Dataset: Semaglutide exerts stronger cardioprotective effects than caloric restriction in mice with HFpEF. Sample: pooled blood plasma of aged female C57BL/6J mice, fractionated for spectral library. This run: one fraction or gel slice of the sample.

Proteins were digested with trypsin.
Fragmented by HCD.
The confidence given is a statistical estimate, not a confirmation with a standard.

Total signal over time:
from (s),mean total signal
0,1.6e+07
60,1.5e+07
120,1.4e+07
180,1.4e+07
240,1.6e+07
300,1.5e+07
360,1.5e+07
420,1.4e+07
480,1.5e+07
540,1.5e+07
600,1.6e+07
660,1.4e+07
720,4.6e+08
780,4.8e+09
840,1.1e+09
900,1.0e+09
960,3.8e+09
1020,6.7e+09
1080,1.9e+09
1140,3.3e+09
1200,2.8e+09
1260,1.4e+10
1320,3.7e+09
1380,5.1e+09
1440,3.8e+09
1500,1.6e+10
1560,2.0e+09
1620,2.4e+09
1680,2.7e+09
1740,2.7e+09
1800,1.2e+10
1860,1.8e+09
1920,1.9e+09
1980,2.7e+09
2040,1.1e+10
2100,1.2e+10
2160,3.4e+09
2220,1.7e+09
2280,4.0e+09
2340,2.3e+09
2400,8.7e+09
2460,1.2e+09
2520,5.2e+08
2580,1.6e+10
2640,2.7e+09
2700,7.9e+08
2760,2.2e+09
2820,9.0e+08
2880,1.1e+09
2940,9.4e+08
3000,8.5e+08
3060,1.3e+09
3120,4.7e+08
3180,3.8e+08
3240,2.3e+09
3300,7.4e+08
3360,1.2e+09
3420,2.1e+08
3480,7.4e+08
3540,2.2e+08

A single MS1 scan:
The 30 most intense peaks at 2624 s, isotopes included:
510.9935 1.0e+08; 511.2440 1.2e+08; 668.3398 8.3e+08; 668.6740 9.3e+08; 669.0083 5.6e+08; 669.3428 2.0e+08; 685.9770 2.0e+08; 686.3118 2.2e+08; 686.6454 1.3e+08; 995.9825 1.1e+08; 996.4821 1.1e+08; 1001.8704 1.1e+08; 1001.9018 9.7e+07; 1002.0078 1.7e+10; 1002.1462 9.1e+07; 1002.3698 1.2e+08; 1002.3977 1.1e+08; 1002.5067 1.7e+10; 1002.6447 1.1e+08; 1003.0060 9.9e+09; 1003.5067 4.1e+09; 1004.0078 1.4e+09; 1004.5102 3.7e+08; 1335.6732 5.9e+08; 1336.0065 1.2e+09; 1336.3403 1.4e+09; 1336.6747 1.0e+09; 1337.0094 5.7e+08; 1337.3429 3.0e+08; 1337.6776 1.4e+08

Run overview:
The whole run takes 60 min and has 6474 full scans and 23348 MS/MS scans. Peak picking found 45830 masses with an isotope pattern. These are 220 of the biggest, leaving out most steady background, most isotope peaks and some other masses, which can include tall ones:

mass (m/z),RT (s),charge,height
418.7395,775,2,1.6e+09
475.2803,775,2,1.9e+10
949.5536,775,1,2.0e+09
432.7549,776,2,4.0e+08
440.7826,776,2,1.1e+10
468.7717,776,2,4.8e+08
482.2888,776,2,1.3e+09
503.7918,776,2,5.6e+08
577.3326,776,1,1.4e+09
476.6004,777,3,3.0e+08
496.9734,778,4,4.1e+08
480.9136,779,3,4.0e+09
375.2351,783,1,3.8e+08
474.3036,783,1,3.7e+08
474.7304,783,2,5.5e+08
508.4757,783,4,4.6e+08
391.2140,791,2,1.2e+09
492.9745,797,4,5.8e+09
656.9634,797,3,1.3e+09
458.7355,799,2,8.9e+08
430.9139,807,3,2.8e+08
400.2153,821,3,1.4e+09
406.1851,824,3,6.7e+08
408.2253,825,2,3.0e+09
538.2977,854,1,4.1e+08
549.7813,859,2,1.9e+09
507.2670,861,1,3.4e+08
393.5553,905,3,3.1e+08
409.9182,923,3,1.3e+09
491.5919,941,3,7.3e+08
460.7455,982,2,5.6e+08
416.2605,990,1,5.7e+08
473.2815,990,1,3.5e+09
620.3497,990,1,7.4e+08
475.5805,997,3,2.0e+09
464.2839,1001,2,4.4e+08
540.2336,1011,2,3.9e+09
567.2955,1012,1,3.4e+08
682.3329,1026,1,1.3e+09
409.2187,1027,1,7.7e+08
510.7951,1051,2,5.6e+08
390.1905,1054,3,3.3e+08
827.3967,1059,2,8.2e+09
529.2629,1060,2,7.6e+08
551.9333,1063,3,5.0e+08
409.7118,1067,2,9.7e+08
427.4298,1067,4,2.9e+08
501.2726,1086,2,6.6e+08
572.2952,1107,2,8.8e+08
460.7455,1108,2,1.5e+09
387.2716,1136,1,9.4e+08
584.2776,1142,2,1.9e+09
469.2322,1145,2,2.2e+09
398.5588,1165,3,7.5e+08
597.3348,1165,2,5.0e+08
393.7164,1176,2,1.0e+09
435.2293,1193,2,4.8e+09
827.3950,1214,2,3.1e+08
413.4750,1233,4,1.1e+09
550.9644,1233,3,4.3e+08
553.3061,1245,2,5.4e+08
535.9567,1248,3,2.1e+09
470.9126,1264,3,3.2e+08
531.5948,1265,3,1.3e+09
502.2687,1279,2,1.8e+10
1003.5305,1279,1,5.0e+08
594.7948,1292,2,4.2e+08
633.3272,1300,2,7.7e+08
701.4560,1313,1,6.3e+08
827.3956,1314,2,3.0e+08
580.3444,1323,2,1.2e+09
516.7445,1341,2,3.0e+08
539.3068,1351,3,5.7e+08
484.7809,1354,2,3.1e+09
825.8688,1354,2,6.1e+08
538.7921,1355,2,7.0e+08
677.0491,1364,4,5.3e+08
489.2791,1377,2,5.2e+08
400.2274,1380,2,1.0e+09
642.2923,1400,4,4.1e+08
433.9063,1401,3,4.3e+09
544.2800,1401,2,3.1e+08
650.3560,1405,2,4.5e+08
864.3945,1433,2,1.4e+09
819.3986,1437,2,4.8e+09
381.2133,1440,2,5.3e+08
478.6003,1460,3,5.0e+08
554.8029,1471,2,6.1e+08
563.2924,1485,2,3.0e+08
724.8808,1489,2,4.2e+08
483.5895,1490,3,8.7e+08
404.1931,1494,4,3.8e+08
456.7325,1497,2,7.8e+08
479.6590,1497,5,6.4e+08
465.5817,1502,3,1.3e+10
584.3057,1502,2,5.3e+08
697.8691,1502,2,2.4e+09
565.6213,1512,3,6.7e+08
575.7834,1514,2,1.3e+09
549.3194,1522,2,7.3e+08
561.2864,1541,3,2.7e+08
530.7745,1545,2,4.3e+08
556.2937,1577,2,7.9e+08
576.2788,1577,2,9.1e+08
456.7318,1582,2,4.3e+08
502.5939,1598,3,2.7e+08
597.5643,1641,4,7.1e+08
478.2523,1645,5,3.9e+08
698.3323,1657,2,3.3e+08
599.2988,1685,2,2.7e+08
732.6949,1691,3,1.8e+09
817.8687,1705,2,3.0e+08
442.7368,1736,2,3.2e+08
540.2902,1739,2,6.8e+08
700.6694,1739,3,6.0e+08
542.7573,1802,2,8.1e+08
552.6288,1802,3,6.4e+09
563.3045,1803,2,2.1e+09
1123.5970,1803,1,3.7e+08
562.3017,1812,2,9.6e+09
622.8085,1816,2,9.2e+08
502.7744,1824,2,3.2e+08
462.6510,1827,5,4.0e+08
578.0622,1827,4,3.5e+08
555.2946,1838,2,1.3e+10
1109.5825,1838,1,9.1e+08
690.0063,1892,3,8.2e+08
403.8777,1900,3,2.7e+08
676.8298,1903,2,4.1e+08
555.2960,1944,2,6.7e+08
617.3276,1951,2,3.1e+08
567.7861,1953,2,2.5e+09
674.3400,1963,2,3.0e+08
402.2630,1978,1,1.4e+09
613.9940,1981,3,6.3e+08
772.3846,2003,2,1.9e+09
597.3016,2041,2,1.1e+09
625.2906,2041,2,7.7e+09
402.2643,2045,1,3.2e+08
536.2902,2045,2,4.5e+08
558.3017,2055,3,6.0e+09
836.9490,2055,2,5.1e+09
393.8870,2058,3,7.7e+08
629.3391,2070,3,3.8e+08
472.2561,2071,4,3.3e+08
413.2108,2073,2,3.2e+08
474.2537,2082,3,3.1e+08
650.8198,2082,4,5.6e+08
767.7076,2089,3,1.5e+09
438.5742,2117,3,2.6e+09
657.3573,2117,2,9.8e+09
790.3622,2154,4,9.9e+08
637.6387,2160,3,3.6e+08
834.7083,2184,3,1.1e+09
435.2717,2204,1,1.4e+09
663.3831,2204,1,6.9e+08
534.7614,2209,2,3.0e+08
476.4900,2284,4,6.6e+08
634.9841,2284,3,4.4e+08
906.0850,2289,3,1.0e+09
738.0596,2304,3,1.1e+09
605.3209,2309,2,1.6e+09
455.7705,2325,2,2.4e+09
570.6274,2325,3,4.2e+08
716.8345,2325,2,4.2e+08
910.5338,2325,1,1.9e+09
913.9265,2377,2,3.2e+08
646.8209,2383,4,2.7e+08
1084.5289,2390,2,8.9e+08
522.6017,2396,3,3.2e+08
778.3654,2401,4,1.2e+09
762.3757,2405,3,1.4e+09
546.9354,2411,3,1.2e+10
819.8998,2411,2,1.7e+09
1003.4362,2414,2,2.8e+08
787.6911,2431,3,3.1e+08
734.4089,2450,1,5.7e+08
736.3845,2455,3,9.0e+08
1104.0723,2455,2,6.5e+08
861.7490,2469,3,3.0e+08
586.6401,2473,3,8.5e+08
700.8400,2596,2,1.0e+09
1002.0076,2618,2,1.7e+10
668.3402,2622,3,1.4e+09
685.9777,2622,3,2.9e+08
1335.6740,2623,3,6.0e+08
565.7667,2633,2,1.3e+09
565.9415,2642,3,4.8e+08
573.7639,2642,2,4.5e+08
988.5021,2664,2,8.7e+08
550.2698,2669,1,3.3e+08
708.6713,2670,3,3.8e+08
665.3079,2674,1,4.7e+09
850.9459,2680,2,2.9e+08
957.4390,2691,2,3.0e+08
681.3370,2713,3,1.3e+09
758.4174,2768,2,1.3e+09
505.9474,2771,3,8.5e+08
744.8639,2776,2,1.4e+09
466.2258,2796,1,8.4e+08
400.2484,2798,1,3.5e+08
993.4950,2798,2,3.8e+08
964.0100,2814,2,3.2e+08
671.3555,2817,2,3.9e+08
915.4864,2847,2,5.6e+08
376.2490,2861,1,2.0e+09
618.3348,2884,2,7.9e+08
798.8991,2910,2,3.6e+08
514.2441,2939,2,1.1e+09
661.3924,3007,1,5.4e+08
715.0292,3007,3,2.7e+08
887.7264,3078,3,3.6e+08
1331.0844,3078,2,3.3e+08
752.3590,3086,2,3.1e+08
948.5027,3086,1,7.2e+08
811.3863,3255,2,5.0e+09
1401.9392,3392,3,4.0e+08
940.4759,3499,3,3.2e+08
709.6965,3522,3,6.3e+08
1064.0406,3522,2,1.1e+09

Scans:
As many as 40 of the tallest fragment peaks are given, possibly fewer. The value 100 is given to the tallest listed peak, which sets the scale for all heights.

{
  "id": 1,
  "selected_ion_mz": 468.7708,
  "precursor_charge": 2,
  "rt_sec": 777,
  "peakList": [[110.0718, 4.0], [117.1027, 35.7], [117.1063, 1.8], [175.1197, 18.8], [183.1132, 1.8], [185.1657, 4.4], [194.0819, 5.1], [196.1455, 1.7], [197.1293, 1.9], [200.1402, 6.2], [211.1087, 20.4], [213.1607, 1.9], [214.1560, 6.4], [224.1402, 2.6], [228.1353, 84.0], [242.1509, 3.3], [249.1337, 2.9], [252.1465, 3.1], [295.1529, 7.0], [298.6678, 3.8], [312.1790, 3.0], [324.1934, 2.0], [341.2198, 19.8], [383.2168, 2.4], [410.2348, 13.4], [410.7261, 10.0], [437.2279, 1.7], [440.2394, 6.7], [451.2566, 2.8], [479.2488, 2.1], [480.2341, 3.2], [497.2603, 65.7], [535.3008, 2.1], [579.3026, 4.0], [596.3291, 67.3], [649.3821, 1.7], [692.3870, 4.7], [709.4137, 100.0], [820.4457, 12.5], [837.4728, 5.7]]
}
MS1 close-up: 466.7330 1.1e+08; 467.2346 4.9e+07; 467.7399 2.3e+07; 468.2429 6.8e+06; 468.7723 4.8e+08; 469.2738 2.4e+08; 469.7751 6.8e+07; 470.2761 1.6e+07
Assignments: 175.1197 y1 +R | 312.1790 y2 +H | 383.2168 y3 +A | 440.2394 y4 +G | 497.2603 y5 +G | 249.1337 y5++ | 596.3291 y6 +V | 298.6678 y6++ | 709.4137 y7 +L | 837.4728 y8 +Q | 228.1353 b2 +VQ | 341.2198 b3 +L | 295.1529 y2-NH3 | 480.2341 y5-NH3 | 579.3026 y6-NH3 | 692.3870 y7-NH3 | 820.4457 y8-NH3 | 410.7261 y8-NH3++ | 211.1087 b2-NH3 | 324.1934 b3-NH3 | 200.1402 a2 | 185.1657 int. LV-CO | 213.1607 int. LV | 214.1560 int. QL-CO | 242.1509 int. QL | 110.0718 imm H
Candidate: VQLVGGAHR - 99%
From: CD5 antigen-like (Cd5l, Q9QWK4)

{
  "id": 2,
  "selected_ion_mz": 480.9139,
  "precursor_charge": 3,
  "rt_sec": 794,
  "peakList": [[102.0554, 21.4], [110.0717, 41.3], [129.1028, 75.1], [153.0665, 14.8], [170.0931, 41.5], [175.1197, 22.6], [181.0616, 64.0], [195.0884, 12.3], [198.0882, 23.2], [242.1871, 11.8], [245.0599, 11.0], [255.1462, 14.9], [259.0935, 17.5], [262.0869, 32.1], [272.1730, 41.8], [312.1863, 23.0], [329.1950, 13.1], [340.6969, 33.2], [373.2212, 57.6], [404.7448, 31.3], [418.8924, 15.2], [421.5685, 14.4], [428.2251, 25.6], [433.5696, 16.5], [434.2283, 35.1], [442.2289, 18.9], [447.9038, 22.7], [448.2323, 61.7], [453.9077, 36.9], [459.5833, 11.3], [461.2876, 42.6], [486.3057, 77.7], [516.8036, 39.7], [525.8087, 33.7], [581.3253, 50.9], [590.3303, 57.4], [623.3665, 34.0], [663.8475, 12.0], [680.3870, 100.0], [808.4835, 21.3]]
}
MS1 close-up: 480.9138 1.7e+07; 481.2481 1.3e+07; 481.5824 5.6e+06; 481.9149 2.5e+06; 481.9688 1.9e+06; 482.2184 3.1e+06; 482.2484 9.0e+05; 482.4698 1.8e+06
Assignments: 175.1197 y1 +R | 272.1730 y2 +P | 373.2212 y3 +T | 486.3057 y4 +L | 623.3665 y5 +H | 312.1863 y5++ | 680.3870 y6 +G | 340.6969 y6++ | 808.4835 y7 +K | 404.7448 y7++ | 461.2876 y8++ +L | 525.8087 y9++ +E | 590.3303 y10++ +E | 663.8475 y11++ +M(ox) | 262.0869 b2 +NM(ox) | 255.1462 y2-NH3 | 516.8036 y9-H2O++ | 581.3253 y10-H2O++ | 198.0882 b2-CH4SO | 245.0599 b2-NH3 | 459.5833 prec-CH4SO+++ | 195.0884 int. GH | 242.1871 int. LK | 259.0935 int. EE | 102.0554 imm E | 110.0717 imm H
Candidate: NM(ox)EELKGHLTPR - 99%
From: Apolipoprotein A-IV (Apoa4, P06728)

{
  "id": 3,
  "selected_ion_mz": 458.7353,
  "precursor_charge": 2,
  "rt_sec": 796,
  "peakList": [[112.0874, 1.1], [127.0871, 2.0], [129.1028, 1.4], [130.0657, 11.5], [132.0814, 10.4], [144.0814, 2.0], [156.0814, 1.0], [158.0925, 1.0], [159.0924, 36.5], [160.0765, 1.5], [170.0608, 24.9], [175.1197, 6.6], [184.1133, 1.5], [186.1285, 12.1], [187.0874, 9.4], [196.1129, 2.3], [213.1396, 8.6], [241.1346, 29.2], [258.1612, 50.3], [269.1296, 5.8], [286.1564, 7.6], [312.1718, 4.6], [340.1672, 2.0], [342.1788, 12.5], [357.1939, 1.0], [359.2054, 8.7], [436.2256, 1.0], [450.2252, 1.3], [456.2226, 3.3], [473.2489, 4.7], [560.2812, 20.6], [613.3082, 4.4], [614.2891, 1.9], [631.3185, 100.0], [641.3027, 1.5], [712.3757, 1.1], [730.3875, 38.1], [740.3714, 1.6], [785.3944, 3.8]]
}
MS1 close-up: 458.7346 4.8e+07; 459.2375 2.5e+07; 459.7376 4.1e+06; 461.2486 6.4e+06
Assignments: 175.1197 y1 +R | 359.2054 y3 +PS | 473.2489 y4 +N | 560.2812 y5 +S | 631.3185 y6 +A | 730.3875 y7 +V | 286.1564 b2 +WV | 357.1939 b3 +A | 158.0925 y1-NH3 | 342.1788 y3-NH3 | 456.2226 y4-NH3 | 613.3082 y6-H2O | 614.2891 y6-NH3 | 712.3757 y7-H2O | 258.1612 a2 | 450.2252 prec-NH3++ | 112.0874 imm R-NH3 | 159.0924 imm W
Candidate: WVASNPSR - 99%
From: Complement factor H (Cfh, P06909)

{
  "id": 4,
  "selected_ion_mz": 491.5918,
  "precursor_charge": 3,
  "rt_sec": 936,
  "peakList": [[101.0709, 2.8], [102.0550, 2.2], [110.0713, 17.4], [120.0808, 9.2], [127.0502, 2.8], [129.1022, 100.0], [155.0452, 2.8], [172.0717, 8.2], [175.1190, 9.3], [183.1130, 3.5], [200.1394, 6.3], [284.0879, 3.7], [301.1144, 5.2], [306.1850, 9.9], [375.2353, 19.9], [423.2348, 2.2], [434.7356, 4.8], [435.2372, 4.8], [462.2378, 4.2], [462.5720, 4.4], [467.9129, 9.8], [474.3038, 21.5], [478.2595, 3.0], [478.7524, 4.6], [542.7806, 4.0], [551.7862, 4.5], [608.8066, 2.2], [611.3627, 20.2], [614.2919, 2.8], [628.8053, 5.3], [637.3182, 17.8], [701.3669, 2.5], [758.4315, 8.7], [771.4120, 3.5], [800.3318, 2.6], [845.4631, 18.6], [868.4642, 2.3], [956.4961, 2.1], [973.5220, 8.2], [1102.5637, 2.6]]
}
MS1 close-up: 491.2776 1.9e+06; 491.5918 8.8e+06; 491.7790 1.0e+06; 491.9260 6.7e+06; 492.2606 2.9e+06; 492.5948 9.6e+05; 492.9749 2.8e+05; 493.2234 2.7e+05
Assignments: 175.1190 y1 +R | 375.2353 y3 +SL | 474.3038 y4 +V | 611.3627 y5 +H | 306.1850 y5++ | 758.4315 y6 +F | 845.4631 y7 +S | 423.2348 y7++ | 973.5220 y8 +Q | 1102.5637 y9 +E | 551.7862 y9++ | 608.8066 y10++ +N | 637.3182 y11++ +G | 701.3669 y12++ +K | 467.9129 y12+++ | 200.1394 b2 +AK | 956.4961 y8-NH3 | 478.2595 y8-H2O++ | 478.7524 y8-NH3++ | 542.7806 y9-H2O++ | 628.8053 y11-NH3++ | 183.1130 b2-NH3 | 120.0808 b3-H2O++ | 172.0717 int. GN | 301.1144 int. GNE | 101.0709 imm Q | 102.0550 imm E | 110.0713 imm H
Candidate: AKGNEQSFHVSLR - 99%
From: H-2 class I histocompatibility antigen, Q10 alpha chain (H2-Q10, P01898)

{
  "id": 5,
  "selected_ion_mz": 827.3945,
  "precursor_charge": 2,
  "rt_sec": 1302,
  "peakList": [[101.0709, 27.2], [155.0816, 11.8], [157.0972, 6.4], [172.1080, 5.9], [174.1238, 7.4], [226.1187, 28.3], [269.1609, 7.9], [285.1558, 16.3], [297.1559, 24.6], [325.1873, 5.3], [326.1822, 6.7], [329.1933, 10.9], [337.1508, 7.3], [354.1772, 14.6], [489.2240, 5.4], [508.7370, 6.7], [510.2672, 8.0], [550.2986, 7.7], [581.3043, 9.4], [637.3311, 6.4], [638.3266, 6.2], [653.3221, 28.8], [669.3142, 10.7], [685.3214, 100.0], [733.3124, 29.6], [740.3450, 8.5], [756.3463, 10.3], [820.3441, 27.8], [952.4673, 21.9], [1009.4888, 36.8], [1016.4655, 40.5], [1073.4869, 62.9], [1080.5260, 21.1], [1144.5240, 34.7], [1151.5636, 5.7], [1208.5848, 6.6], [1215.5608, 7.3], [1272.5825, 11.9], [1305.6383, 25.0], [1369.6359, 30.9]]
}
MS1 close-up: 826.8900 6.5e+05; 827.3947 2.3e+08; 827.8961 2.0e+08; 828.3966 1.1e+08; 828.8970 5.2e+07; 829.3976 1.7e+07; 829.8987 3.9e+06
Assignments: 329.1933 y3 +PGR | 489.2240 y4 +C(cam) | 733.3124 y6 +PM(ox) | 820.3441 y7 +S | 1016.4655 y9 +PV | 508.7370 y9++ | 1073.4869 y10 +G | 1144.5240 y11 +A | 1215.5608 y12 +A | 1272.5825 y13 +G | 1369.6359 y14 +P | 685.3214 y14++ | 157.0972 b2 +VG | 285.1558 b3 +Q | 510.2672 b6 +PGA | 581.3043 b7 +A | 638.3266 b8 +G | 669.3142 y6-CH4SO | 756.3463 y7-CH4SO | 952.4673 y9-CH4SO | 1009.4888 y10-CH4SO | 1080.5260 y11-CH4SO | 1151.5636 y12-CH4SO | 1208.5848 y13-CH4SO | 1305.6383 y14-CH4SO | 653.3221 y14-CH4SO++ | 740.3450 y15-H2O++ | 155.0816 int. PG | 226.1187 int. QP | 297.1559 int. PGAA | 325.1873 int. AGPV | 354.1772 int. QPGA | 101.0709 imm Q
Candidate: VGQPGAAGPVSPM(ox)C(cam)PGR - 99%
From: Alpha-2-HS-glycoprotein (Ahsg, P29699)

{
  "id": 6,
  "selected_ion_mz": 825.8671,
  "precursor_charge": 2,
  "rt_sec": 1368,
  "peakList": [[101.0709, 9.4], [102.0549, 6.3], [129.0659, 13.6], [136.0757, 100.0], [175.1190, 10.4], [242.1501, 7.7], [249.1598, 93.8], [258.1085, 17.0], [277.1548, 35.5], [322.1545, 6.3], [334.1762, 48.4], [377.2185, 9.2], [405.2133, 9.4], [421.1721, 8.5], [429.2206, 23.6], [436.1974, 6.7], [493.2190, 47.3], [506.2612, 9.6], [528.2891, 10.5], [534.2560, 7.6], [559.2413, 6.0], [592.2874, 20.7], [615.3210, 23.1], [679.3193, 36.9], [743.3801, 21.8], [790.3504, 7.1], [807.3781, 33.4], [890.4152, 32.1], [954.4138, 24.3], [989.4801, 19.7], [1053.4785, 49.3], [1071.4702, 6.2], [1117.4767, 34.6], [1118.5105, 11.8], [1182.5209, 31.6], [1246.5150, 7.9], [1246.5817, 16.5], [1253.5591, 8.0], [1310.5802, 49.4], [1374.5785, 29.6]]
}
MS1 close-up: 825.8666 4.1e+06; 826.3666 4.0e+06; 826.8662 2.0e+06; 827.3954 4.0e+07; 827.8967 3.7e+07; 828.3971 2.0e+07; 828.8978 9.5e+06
Assignments: 175.1190 y1 +R | 322.1545 y2 +M(ox) | 436.1974 y3 +N | 493.2190 y4 +G | 592.2874 y5 +V | 679.3193 y6 +S | 807.3781 y7 +Q | 954.4138 y8 +M(ox) | 1117.4767 y9 +Y | 559.2413 y9++ | 1246.5150 y10 +E | 1374.5785 y12 +GA | 277.1548 b2 +YL | 334.1762 b3 +G | 405.2133 b4 +A | 534.2560 b5 +E | 429.2206 y4-CH4SO | 528.2891 y5-CH4SO | 615.3210 y6-CH4SO | 743.3801 y7-CH4SO | 790.3504 y7-NH3 | 890.4152 y8-CH4SO | 1053.4785 y9-CH4SO | 1182.5209 y10-CH4SO | 1253.5591 y11-CH4SO | 1310.5802 y12-CH4SO | 249.1598 a2 | 377.2185 a4 | 506.2612 a5 | 129.0659 int. GA | 242.1501 int. LGA | 258.1085 int. GAE | 421.1721 int. GAEY | 101.0709 imm Q | 102.0549 imm E | 136.0757 imm Y
Candidate: YLGAEYM(ox)QSVGNM(ox)R - 99%
From: Serotransferrin (Tf, Q921I1)

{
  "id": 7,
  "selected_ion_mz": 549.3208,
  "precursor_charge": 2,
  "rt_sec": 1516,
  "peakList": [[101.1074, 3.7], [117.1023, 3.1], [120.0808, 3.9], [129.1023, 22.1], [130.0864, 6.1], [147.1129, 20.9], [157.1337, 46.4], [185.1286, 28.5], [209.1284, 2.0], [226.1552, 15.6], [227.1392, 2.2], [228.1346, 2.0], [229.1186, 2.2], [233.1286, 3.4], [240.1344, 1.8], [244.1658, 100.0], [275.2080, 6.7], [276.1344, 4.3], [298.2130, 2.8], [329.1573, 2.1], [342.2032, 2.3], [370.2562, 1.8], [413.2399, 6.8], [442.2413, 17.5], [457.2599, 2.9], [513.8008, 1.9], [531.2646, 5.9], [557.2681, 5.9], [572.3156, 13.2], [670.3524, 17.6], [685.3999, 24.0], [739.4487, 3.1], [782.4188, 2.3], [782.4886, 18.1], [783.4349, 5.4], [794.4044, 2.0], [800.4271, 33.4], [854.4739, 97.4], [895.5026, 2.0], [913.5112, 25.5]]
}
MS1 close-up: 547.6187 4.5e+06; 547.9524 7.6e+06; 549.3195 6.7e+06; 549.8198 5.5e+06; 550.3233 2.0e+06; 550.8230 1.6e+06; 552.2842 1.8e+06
Assignments: 147.1129 y1 +K | 244.1658 y2 +P | 572.3156 y5 +GRD | 685.3999 y6 +I | 800.4271 y7 +D | 913.5112 y8 +L | 457.2599 y8++ | 513.8008 y9++ +L | 185.1286 b2 +AL | 298.2130 b3 +L | 413.2399 b4 +D | 739.4487 b7 +IGR | 854.4739 b8 +D | 129.1023 y1-H2O | 130.0864 y1-NH3 | 226.1552 y2-H2O | 227.1392 y2-NH3 | 782.4188 y7-H2O | 895.5026 y8-H2O | 157.1337 a2 | 229.1186 int. LD | 329.1573 int. GRD | 342.2032 int. LLD | 442.2413 int. DIGR | 101.1074 imm K
Candidate: ALLDIGRDPK - 99%
From: Complement factor B (Cfb, P04186)

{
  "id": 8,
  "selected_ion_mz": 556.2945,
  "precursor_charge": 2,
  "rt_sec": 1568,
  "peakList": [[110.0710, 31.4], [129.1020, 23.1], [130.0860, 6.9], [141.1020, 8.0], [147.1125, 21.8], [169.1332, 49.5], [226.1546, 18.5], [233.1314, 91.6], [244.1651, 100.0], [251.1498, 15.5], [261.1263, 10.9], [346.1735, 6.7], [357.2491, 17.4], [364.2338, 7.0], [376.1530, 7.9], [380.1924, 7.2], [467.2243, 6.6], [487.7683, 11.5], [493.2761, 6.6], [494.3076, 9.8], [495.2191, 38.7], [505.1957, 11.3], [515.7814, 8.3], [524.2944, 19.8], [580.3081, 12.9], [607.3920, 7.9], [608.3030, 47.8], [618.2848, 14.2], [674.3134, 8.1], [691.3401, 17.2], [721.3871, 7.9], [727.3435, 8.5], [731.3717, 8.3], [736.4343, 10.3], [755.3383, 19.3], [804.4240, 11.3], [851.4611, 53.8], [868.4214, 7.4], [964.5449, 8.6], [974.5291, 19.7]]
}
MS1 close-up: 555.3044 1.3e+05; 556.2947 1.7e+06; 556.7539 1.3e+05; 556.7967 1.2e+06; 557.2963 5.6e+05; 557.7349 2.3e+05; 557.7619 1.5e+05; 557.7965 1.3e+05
Assignments: 147.1125 y1 +K | 244.1651 y2 +P | 357.2491 y3 +L | 494.3076 y4 +H | 607.3920 y5 +L | 736.4343 y6 +E | 851.4611 y7 +D | 964.5449 y8 +I | 261.1263 b2 +M(ox)I | 376.1530 b3 +D | 505.1957 b4 +E | 618.2848 b5 +L | 755.3383 b6 +H | 868.4214 b7 +L | 129.1020 y1-H2O | 130.0860 y1-NH3 | 226.1546 y2-H2O | 691.3401 b6-CH4SO | 804.4240 b7-CH4SO | 233.1314 a2 | 727.3435 a6 | 524.2944 prec-CH4SO++ | 251.1498 int. LH | 364.2338 int. LHL | 380.1924 int. ELH | 493.2761 int. ELHL | 495.2191 int. DELH | 110.0710 imm H
Candidate: M(ox)IDELHLPK - 99%
From: Serine protease inhibitor A3N (Serpina3n, Q91WP6)

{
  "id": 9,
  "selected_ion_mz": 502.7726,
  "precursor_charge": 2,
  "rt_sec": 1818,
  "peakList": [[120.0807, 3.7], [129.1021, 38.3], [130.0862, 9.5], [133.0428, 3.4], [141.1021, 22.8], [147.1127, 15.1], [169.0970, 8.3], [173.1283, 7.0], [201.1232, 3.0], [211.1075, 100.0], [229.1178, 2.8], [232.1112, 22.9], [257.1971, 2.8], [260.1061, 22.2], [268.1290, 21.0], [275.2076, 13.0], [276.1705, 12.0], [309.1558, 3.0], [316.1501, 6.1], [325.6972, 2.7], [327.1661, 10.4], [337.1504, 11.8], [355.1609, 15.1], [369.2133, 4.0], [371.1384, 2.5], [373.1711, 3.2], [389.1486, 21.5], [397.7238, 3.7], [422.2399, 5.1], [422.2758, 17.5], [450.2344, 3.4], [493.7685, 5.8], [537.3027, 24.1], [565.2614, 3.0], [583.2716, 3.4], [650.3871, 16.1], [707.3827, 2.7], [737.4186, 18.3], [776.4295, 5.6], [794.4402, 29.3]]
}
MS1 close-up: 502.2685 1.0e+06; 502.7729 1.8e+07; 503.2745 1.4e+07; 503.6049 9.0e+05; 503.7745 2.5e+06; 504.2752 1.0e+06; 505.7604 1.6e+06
Assignments: 147.1127 y1 +K | 275.2076 y2 +K | 422.2758 y3 +F | 537.3027 y4 +D | 650.3871 y5 +L | 325.6972 y5++ | 737.4186 y6 +S | 369.2133 y6++ | 794.4402 y7 +G | 397.7238 y7++ | 211.1075 b2 +ID(-h2o) | 268.1290 b3 +G | 355.1609 b4 +S | 583.2716 b6 +LD | 129.1021 y1-H2O | 130.0862 y1-NH3 | 257.1971 y2-H2O | 776.4295 y7-H2O | 337.1504 b4-H2O | 450.2344 b5-H2O | 565.2614 b6-H2O | 327.1661 a4 | 493.7685 prec-H2O++ | 173.1283 int. SL-CO | 201.1232 int. SL | 229.1178 int. LD | 276.1705 int. FK | 316.1501 int. SLD | 373.1711 int. GSLD | 120.0807 imm F
Candidate: ID(-h2o)GSLDFKK - 85%
From: Fibrinogen gamma chain (Fgg, Q8VCM7)

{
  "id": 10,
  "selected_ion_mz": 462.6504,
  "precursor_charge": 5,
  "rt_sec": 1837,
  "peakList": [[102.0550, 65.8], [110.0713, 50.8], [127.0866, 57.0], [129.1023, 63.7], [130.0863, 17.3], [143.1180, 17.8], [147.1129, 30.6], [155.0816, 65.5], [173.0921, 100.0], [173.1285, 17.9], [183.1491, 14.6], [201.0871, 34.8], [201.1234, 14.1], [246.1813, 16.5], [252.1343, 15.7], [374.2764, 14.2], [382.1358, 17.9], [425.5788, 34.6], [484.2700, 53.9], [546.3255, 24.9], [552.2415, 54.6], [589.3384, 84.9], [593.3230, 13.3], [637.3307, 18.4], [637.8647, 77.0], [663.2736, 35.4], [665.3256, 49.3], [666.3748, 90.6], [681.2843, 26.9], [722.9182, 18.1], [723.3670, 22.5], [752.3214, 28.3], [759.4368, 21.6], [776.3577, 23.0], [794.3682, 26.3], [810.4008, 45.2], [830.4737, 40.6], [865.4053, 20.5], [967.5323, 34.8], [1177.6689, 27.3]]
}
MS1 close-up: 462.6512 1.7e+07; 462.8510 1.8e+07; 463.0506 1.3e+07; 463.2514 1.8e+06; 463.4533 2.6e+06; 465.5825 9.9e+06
Assignments: 147.1129 y1 +K | 246.1813 y2 +V | 374.2764 y3 +K | 546.3255 y5 +GD | 759.4368 y7 +NV | 830.4737 y8 +A | 967.5323 y9 +H | 484.2700 y9++ | 1177.6689 y11 +PI | 589.3384 y11++ | 637.8647 y12++ +P | 425.5788 y12+++ | 666.3748 y13++ +G | 722.9182 y14++ +L | 201.0871 b2 +AE | 752.3214 b7 | 865.4053 b8 +I | 129.1023 y1-H2O | 130.0863 y1-NH3 | 173.0921 a2 | 127.0866 int. GP-CO | 155.0816 int. GP | 252.1343 int. GPP | 382.1358 int. DEH | 102.0550 imm E | 110.0713 imm H
Candidate: AEDEHLGILGPPIHANVGDKVK - 99%
From: Ceruloplasmin (Cp, Q61147)

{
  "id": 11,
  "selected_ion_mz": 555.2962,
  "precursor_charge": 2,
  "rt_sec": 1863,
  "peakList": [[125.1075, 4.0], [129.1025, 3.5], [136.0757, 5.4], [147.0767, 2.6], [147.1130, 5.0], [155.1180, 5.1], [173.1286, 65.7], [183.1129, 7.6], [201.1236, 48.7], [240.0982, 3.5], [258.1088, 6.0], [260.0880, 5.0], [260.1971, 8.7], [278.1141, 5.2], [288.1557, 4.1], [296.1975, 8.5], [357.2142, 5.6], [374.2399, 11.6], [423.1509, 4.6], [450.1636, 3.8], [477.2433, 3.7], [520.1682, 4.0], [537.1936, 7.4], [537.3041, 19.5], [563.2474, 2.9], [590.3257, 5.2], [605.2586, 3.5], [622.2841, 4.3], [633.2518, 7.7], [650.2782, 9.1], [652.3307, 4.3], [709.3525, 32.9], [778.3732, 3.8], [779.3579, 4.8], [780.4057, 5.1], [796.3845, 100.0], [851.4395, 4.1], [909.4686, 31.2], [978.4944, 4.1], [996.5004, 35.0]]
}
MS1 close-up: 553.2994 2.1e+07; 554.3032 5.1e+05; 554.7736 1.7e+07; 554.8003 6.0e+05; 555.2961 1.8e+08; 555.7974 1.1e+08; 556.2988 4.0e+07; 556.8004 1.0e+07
Assignments: 147.1130 y1 +K | 260.1971 y2 +L | 374.2399 y3 +N | 537.3041 y4 +Y | 652.3307 y5 +D | 709.3525 y6 +G | 796.3845 y7 +S | 909.4686 y8 +I | 996.5004 y9 +S | 201.1236 b2 +LS | 129.1025 y1-H2O | 357.2142 y3-NH3 | 778.3732 y7-H2O | 779.3579 y7-NH3 | 978.4944 y9-H2O | 183.1129 b2-H2O | 296.1975 b3-H2O | 173.1286 a2 | 260.0880 int. SGD | 278.1141 int. YN | 288.1557 int. SIS | 423.1509 int. SGDY | 450.1636 int. GDYN | 136.0757 imm Y
Candidate: LSISGDYNLK - 99%
From: Alpha-1-antitrypsin 1-2 (Serpina1b, P22599)

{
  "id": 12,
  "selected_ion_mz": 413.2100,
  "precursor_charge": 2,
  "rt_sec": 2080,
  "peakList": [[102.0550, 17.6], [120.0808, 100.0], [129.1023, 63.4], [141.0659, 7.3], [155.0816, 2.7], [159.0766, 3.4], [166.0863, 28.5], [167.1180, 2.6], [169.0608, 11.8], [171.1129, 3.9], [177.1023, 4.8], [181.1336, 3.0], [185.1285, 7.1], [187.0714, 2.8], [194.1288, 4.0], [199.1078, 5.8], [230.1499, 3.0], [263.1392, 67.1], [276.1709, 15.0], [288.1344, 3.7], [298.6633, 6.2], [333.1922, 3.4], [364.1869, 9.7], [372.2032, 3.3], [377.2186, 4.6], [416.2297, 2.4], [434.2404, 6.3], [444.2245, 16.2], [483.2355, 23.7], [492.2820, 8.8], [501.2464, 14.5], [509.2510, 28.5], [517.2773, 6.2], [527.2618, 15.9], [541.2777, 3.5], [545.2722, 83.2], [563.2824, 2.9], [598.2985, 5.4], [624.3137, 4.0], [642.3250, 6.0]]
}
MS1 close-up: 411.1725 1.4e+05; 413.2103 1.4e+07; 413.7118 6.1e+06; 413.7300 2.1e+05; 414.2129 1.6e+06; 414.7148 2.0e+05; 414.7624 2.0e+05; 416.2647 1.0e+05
Assignments: 166.0863 y1 +F | 263.1392 y2 +P | 364.1869 y3 +T | 492.2820 y4 +K | 187.0714 b2 +EG | 563.2824 b5 +FKT | 169.0608 b2-H2O | 444.2245 b4-H2O | 545.2722 b5-H2O | 642.3250 b6-H2O | 102.0550 a1 | 159.0766 a2 | 171.1129 int. TP-CO | 199.1078 int. TP | 230.1499 int. KT | 276.1709 int. FK | 333.1922 int. GFK | 377.2186 int. FKT | 434.2404 int. GFKT | 120.0808 imm F
Candidate: EGFKTPF - 99%
From: Alpha-1B-glycoprotein (A1bg, Q19LI2)

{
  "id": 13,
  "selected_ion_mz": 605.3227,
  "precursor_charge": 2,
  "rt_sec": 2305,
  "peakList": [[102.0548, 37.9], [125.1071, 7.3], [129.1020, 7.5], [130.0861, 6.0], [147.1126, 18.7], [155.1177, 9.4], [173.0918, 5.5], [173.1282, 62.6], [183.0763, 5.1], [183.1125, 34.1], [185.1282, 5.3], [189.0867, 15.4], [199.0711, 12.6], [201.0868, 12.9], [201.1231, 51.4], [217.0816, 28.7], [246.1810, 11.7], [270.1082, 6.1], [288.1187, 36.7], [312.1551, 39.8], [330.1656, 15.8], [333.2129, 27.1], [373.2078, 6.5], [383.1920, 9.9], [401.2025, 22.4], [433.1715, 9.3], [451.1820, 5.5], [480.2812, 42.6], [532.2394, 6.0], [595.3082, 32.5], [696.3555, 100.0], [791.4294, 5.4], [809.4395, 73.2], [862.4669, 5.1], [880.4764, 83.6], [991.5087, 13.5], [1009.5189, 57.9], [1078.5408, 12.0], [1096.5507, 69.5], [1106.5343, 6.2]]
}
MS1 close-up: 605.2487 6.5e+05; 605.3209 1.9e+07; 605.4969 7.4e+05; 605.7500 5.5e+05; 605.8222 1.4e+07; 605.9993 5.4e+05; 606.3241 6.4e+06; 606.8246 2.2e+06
Assignments: 147.1126 y1 +K | 246.1810 y2 +V | 333.2129 y3 +S | 480.2812 y4 +F | 595.3082 y5 +D | 696.3555 y6 +T | 809.4395 y7 +L | 880.4764 y8 +A | 1009.5189 y9 +E | 1096.5507 y10 +S | 201.1231 b2 +LS | 330.1656 b3 +E | 401.2025 b4 +A | 129.1020 y1-H2O | 130.0861 y1-NH3 | 791.4294 y7-H2O | 862.4669 y8-H2O | 991.5087 y9-H2O | 1078.5408 y10-H2O | 183.1125 b2-H2O | 312.1551 b3-H2O | 383.1920 b4-H2O | 173.1282 a2 | 373.2078 a4 | 173.0918 int. EA-CO | 183.0763 int. EA-H2O | 185.1282 int. AL | 189.0867 int. SE-CO | 199.0711 int. SE-H2O | 201.0868 int. EA | 217.0816 int. SE | 270.1082 int. SEA-H2O | 288.1187 int. SEA | 451.1820 int. TDFS | 102.0548 imm E
Candidate: LSEALTDFSVK - 99%
From: Plasma protease C1 inhibitor (Serping1, P97290)

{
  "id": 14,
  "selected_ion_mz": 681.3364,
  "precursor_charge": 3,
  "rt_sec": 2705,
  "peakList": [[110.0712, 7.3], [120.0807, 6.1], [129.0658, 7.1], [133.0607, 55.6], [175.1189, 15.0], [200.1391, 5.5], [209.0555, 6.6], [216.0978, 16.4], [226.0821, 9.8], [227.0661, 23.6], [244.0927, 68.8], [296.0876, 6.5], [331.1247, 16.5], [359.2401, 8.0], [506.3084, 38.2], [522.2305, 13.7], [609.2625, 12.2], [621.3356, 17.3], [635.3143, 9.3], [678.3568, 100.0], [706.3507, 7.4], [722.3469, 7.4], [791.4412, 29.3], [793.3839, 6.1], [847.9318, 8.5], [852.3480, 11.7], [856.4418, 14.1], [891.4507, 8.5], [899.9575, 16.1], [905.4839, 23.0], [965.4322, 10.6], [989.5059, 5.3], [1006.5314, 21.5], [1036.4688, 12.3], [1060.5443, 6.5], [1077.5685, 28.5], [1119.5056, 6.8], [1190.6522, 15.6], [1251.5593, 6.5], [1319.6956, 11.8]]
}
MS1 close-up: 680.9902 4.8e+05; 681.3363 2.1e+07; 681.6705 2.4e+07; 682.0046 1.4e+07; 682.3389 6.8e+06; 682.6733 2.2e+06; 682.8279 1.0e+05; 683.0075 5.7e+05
Assignments: 175.1189 y1 +R | 359.2401 y3 +AL | 506.3084 y4 +F | 621.3356 y5 +D | 678.3568 y6 +G | 791.4412 y7 +L | 905.4839 y8 +N | 1006.5314 y9 +T | 1077.5685 y10 +A | 1190.6522 y11 +I | 1319.6956 y12 +E | 856.4418 y16++ | 899.9575 y17++ +S | 244.0927 b2 +DQ | 331.1247 b3 +S | 852.3480 b8 | 965.4322 b9 +I | 1036.4688 b10 +A | 1251.5593 b12 +TN | 989.5059 y9-NH3 | 1060.5443 y10-NH3 | 847.9318 y16-NH3++ | 891.4507 y17-NH3++ | 226.0821 b2-H2O | 227.0661 b2-NH3 | 1119.5056 b11-H2O | 216.0978 a2 | 522.2305 int. PASHE | 635.3143 int. PASHEI | 110.0712 imm H | 120.0807 imm F
Candidate: DQSPASHEIATNLGDFALR - 50%; else DQSPASHEIATNLGDFAIR - 50%
From: Alpha-1-antitrypsin 1-4 (Serpina1d, Q00897)

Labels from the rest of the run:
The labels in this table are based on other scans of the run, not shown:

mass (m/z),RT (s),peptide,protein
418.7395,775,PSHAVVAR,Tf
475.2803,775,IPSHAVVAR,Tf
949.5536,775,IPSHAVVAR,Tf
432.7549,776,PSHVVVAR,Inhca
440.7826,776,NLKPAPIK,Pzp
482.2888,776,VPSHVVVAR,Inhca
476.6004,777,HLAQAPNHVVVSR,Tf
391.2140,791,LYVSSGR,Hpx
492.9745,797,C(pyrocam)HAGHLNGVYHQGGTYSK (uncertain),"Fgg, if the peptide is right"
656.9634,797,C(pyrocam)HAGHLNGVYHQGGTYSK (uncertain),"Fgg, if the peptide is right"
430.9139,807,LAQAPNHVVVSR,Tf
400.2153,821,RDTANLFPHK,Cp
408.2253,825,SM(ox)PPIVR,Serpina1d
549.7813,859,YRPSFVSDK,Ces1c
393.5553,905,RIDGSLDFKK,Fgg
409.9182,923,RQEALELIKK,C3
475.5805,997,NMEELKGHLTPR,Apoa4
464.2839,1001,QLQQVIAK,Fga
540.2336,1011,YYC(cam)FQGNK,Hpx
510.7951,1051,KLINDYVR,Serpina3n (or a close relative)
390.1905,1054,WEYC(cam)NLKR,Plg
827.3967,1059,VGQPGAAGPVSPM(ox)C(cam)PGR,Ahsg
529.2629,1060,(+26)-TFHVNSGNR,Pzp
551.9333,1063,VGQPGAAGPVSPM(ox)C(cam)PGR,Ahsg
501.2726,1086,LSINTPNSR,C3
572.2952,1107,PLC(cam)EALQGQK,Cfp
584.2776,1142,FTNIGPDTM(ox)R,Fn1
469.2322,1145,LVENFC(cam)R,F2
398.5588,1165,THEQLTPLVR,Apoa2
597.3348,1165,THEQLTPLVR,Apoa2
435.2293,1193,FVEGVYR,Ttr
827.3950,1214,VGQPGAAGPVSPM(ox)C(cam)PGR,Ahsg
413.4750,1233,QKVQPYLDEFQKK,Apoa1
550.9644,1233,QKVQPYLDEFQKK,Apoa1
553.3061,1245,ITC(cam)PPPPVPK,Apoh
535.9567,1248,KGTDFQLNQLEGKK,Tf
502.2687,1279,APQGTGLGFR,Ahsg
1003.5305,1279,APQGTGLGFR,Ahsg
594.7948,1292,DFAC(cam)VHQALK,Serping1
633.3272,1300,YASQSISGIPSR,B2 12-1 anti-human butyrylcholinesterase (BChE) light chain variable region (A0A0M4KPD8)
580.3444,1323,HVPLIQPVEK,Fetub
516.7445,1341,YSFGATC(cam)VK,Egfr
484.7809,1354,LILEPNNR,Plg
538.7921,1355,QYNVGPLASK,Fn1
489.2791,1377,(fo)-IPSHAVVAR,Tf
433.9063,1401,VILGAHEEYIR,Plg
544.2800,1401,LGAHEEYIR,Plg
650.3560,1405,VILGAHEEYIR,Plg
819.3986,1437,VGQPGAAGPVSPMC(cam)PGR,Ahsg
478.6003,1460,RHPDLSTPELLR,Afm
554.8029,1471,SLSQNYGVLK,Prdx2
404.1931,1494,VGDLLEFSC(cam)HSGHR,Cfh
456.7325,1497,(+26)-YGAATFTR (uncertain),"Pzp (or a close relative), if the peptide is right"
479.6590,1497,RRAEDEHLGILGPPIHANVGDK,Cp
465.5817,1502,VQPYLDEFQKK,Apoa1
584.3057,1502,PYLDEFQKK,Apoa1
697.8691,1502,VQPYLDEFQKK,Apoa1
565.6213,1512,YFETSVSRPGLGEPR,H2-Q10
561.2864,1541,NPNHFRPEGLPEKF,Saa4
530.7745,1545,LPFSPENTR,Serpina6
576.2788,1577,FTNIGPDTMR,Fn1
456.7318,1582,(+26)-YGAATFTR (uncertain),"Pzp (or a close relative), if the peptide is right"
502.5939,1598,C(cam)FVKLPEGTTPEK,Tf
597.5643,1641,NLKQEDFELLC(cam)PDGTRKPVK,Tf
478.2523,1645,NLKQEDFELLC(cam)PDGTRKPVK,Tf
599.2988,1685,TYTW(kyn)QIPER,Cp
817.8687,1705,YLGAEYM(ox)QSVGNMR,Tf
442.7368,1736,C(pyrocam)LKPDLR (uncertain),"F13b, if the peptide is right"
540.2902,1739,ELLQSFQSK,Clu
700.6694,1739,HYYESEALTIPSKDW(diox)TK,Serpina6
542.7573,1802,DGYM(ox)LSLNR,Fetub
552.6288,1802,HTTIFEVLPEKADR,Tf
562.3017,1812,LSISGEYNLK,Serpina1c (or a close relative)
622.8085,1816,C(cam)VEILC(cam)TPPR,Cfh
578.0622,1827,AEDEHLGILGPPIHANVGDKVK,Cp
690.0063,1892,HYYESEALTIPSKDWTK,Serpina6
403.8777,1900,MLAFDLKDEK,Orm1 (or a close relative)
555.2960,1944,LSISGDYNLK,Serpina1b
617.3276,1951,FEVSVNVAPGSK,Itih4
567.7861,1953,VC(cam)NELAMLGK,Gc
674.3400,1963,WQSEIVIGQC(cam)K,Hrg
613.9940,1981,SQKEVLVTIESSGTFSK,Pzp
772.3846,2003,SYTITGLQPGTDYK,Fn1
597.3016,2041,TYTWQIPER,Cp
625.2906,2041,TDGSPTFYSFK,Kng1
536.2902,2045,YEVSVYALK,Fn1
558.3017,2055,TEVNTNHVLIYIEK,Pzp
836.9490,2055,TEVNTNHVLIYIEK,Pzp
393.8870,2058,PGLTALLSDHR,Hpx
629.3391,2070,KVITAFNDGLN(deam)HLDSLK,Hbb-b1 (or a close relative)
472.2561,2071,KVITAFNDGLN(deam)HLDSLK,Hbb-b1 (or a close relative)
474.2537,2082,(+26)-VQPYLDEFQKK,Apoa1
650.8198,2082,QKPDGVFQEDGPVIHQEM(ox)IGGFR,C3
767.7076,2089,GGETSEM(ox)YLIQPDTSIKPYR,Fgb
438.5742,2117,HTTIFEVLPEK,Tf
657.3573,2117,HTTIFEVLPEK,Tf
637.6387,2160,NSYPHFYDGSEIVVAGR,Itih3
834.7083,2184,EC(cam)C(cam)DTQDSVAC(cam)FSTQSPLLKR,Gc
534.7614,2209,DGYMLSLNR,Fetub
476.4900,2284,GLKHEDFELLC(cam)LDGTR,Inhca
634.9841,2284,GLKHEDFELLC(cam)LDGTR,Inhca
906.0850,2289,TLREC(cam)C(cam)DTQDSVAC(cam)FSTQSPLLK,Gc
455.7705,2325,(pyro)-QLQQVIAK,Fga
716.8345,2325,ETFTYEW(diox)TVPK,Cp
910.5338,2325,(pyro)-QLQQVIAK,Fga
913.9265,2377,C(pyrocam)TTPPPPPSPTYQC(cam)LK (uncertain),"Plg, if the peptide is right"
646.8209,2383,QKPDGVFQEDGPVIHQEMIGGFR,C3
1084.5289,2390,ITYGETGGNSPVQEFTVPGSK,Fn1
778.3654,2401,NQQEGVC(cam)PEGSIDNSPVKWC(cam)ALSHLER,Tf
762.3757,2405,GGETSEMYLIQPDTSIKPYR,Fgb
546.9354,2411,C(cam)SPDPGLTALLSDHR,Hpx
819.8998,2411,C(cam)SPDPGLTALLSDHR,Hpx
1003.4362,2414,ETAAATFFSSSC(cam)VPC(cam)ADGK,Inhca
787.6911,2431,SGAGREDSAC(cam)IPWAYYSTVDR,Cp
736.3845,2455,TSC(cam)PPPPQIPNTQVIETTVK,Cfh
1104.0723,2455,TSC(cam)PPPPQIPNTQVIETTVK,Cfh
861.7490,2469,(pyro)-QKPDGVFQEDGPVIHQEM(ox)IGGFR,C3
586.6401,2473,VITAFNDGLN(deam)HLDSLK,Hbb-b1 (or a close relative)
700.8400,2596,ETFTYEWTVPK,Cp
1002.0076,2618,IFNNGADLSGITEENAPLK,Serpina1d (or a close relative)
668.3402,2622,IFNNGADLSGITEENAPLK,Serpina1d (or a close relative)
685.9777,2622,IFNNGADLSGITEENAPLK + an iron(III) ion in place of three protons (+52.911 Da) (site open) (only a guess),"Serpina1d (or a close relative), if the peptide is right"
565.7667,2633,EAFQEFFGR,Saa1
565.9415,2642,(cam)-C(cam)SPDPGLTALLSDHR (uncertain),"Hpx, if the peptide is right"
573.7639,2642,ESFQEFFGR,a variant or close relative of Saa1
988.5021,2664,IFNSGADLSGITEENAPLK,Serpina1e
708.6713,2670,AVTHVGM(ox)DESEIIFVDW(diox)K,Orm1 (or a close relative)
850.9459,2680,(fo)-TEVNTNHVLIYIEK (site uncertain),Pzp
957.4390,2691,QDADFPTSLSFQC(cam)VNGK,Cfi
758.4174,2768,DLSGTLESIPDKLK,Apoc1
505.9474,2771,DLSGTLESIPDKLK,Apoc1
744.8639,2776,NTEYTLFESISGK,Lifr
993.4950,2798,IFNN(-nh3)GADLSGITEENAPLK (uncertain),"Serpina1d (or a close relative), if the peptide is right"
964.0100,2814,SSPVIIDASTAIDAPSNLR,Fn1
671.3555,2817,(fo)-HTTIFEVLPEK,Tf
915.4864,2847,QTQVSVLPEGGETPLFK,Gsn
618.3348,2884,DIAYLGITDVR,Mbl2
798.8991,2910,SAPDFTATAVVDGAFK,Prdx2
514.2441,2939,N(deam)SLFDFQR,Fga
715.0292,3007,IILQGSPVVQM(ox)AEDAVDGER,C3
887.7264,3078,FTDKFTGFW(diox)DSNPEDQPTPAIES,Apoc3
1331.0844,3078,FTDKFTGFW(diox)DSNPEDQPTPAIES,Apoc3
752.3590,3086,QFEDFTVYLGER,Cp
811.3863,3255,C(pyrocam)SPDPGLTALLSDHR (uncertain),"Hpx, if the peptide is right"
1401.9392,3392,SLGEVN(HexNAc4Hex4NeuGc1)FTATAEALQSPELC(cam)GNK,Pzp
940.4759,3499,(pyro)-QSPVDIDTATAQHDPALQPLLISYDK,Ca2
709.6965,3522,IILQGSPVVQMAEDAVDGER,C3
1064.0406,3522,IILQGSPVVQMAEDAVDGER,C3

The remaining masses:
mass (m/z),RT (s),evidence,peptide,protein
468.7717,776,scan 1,VQLVGGAHR,Cd5l
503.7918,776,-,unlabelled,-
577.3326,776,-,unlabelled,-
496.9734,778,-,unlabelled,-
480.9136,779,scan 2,NM(ox)EELKGHLTPR,Apoa4
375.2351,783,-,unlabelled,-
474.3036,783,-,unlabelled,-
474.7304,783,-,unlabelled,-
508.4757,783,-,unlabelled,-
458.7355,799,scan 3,WVASNPSR,Cfh
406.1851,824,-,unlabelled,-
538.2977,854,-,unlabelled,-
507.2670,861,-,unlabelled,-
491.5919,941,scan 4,AKGNEQSFHVSLR,H2-Q10
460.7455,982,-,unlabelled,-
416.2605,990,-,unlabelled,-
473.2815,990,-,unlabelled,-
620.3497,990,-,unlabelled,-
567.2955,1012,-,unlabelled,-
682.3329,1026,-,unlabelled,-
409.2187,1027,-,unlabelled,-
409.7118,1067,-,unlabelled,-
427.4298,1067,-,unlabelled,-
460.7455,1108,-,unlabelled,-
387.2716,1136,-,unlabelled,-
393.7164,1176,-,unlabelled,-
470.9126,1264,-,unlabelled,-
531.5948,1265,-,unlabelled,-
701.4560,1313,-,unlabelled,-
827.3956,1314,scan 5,VGQPGAAGPVSPM(ox)C(cam)PGR,Ahsg
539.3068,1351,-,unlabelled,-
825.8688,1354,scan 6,YLGAEYM(ox)QSVGNM(ox)R,Tf
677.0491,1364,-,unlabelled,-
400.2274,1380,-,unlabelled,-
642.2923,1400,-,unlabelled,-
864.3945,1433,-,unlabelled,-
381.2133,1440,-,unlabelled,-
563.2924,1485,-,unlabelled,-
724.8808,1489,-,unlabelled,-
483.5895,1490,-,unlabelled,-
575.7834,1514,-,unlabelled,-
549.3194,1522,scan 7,ALLDIGRDPK,Cfb
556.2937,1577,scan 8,M(ox)IDELHLPK,Serpina3n
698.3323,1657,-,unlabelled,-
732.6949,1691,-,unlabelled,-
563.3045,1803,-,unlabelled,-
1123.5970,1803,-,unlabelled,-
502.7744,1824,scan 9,ID(-h2o)GSLDFKK,Fgg
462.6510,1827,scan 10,AEDEHLGILGPPIHANVGDKVK,Cp
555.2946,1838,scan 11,LSISGDYNLK,Serpina1b
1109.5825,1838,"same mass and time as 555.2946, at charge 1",LSISGDYNLK,Serpina1b
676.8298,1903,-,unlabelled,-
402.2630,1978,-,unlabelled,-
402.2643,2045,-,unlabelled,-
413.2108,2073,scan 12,EGFKTPF,A1bg
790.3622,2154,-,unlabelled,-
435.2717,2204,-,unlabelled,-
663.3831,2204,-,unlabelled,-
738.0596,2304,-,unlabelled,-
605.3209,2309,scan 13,LSEALTDFSVK,Serping1
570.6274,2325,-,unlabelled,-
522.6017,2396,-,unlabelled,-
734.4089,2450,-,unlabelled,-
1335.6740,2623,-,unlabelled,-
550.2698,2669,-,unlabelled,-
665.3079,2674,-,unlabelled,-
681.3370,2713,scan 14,DQSPASHEIATNLGDFALR (I or L uncertain),Serpina1d
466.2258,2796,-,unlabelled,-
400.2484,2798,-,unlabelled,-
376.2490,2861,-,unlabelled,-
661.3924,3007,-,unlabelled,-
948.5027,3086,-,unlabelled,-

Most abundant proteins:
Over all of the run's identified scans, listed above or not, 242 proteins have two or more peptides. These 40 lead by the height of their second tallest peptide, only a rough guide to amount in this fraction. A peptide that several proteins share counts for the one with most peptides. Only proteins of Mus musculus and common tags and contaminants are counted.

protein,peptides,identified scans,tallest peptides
"Serotransferrin (Tf, Q921I1)",116,742,1.9e+10 9.8e+09 6.4e+09
"Alpha-2-HS-glycoprotein (Ahsg, P29699)",16,181,1.8e+10 8.2e+09 1.6e+08
"Pregnancy zone protein (Pzp, Q61838)",74,500,1.1e+10 6.0e+09 7.8e+08
"Hemopexin (Hpx, Q91X72)",36,310,1.2e+10 3.9e+09 1.7e+09
"Plasminogen (Plg, P20918)",36,137,4.3e+09 3.1e+09 3.3e+08
"Alpha-1-antitrypsin 1-4 (Serpina1d, Q00897)",36,327,1.7e+10 3.0e+09 1.3e+09
"Fibronectin (Fn1, P11276)",49,214,1.9e+09 1.9e+09 8.9e+08
"Apolipoprotein A-I (Apoa1, Q00623)",33,282,1.3e+10 1.1e+09 5.3e+08
"Complement C3 (C3, P01027)",47,251,1.3e+09 1.1e+09 6.6e+08
"Ceruloplasmin (Cp, Q61147)",41,221,1.4e+09 1.1e+09 1.0e+09
"Vitamin D-binding protein (Gc, P21614)",36,143,2.5e+09 1.1e+09 1.0e+09
"Fibrinogen alpha chain (Fga, E9PV24)",23,92,2.4e+09 1.1e+09 2.6e+08
"Complement factor H (Cfh, P06909)",42,139,9.2e+08 9.0e+08 8.9e+08
"Fetuin-B (Fetub, Q9QXC1)",6,80,1.2e+09 8.1e+08 1.3e+08
"H-2 class I histocompatibility antigen, Q10 alpha chain (H2-Q10, P01898)",10,35,7.3e+08 6.7e+08 1.3e+07
"Inhibitor of carbonic anhydrase (Inhca, Q9DBD0)",22,70,1.3e+09 6.6e+08 4.0e+08
"Peroxiredoxin-2 (Prdx2, Q61171)",5,28,1.2e+09 6.1e+08 3.6e+08
"Serine protease inhibitor A3N (Serpina3n, Q91WP6)",6,36,7.9e+08 5.6e+08 9.5e+06
"Fibrinogen beta chain (Fgb, Q8K0E8)",51,227,1.5e+09 5.0e+08 2.1e+08
"Serum amyloid A-1 protein (Saa1, P05366)",5,29,1.3e+09 4.5e+08 1.1e+08
"Corticosteroid-binding globulin (Serpina6, Q06770)",13,89,8.2e+08 4.3e+08 4.1e+07
"Plasma protease C1 inhibitor (Serping1, P97290)",5,26,1.6e+09 4.2e+08 2.1e+07
"Hemoglobin subunit beta-1 (Hbb-b1, P02088)",32,93,8.5e+08 3.8e+08 1.5e+08
"Fibrinogen gamma chain (Fgg, Q8VCM7)",27,78,1.3e+09 3.2e+08 3.1e+08
"Alpha-1-acid glycoprotein 1 (Orm1, Q60590)",8,118,3.8e+08 2.7e+08 1.9e+07
"Alpha-1B-glycoprotein (A1bg, Q19LI2)",21,114,3.2e+08 2.5e+08 1.4e+08
"Apolipoprotein A-IV (Apoa4, P06728)",32,155,4.0e+09 2.1e+08 8.4e+07
"Gelsolin (Gsn, P13020)",15,94,5.6e+08 2.1e+08 1.8e+08
"Coagulation factor XII (F12, Q80YC5)",6,42,2.4e+08 2.0e+08 6.5e+07
"Complement factor I (Cfi, Q61129)",13,40,3.0e+08 1.8e+08 1.1e+08
"Complement C4-B (C4b, P01029)",16,37,2.1e+08 1.8e+08 5.8e+07
"Phosphatidylinositol-glycan-specific phospholipase D (Gpld1, O70362)",5,17,2.3e+08 1.7e+08 1.1e+07
"Kininogen-1 (Kng1, O08677)",27,163,7.7e+09 1.5e+08 1.0e+08
"Complement factor B (Cfb, P04186)",14,35,7.3e+08 1.5e+08 9.6e+07
"Hemoglobin subunit alpha (Hba, P01942)",13,31,1.5e+08 1.5e+08 7.2e+07
"C4b-binding protein (C4bpa, P08607)",6,48,2.4e+08 1.4e+08 8.6e+06
"Leukemia inhibitory factor receptor (Lifr, P42703)",12,47,1.4e+09 1.4e+08 1.0e+08
"Complement C5 (C5, P06684)",16,44,1.4e+08 1.3e+08 3.5e+07
"Epidermal growth factor receptor (Egfr, Q01279)",5,17,3.0e+08 9.7e+07 3.9e+07
"Murinoglobulin-1 (Mug1, P28665)",15,75,2.6e+08 9.5e+07 4.6e+07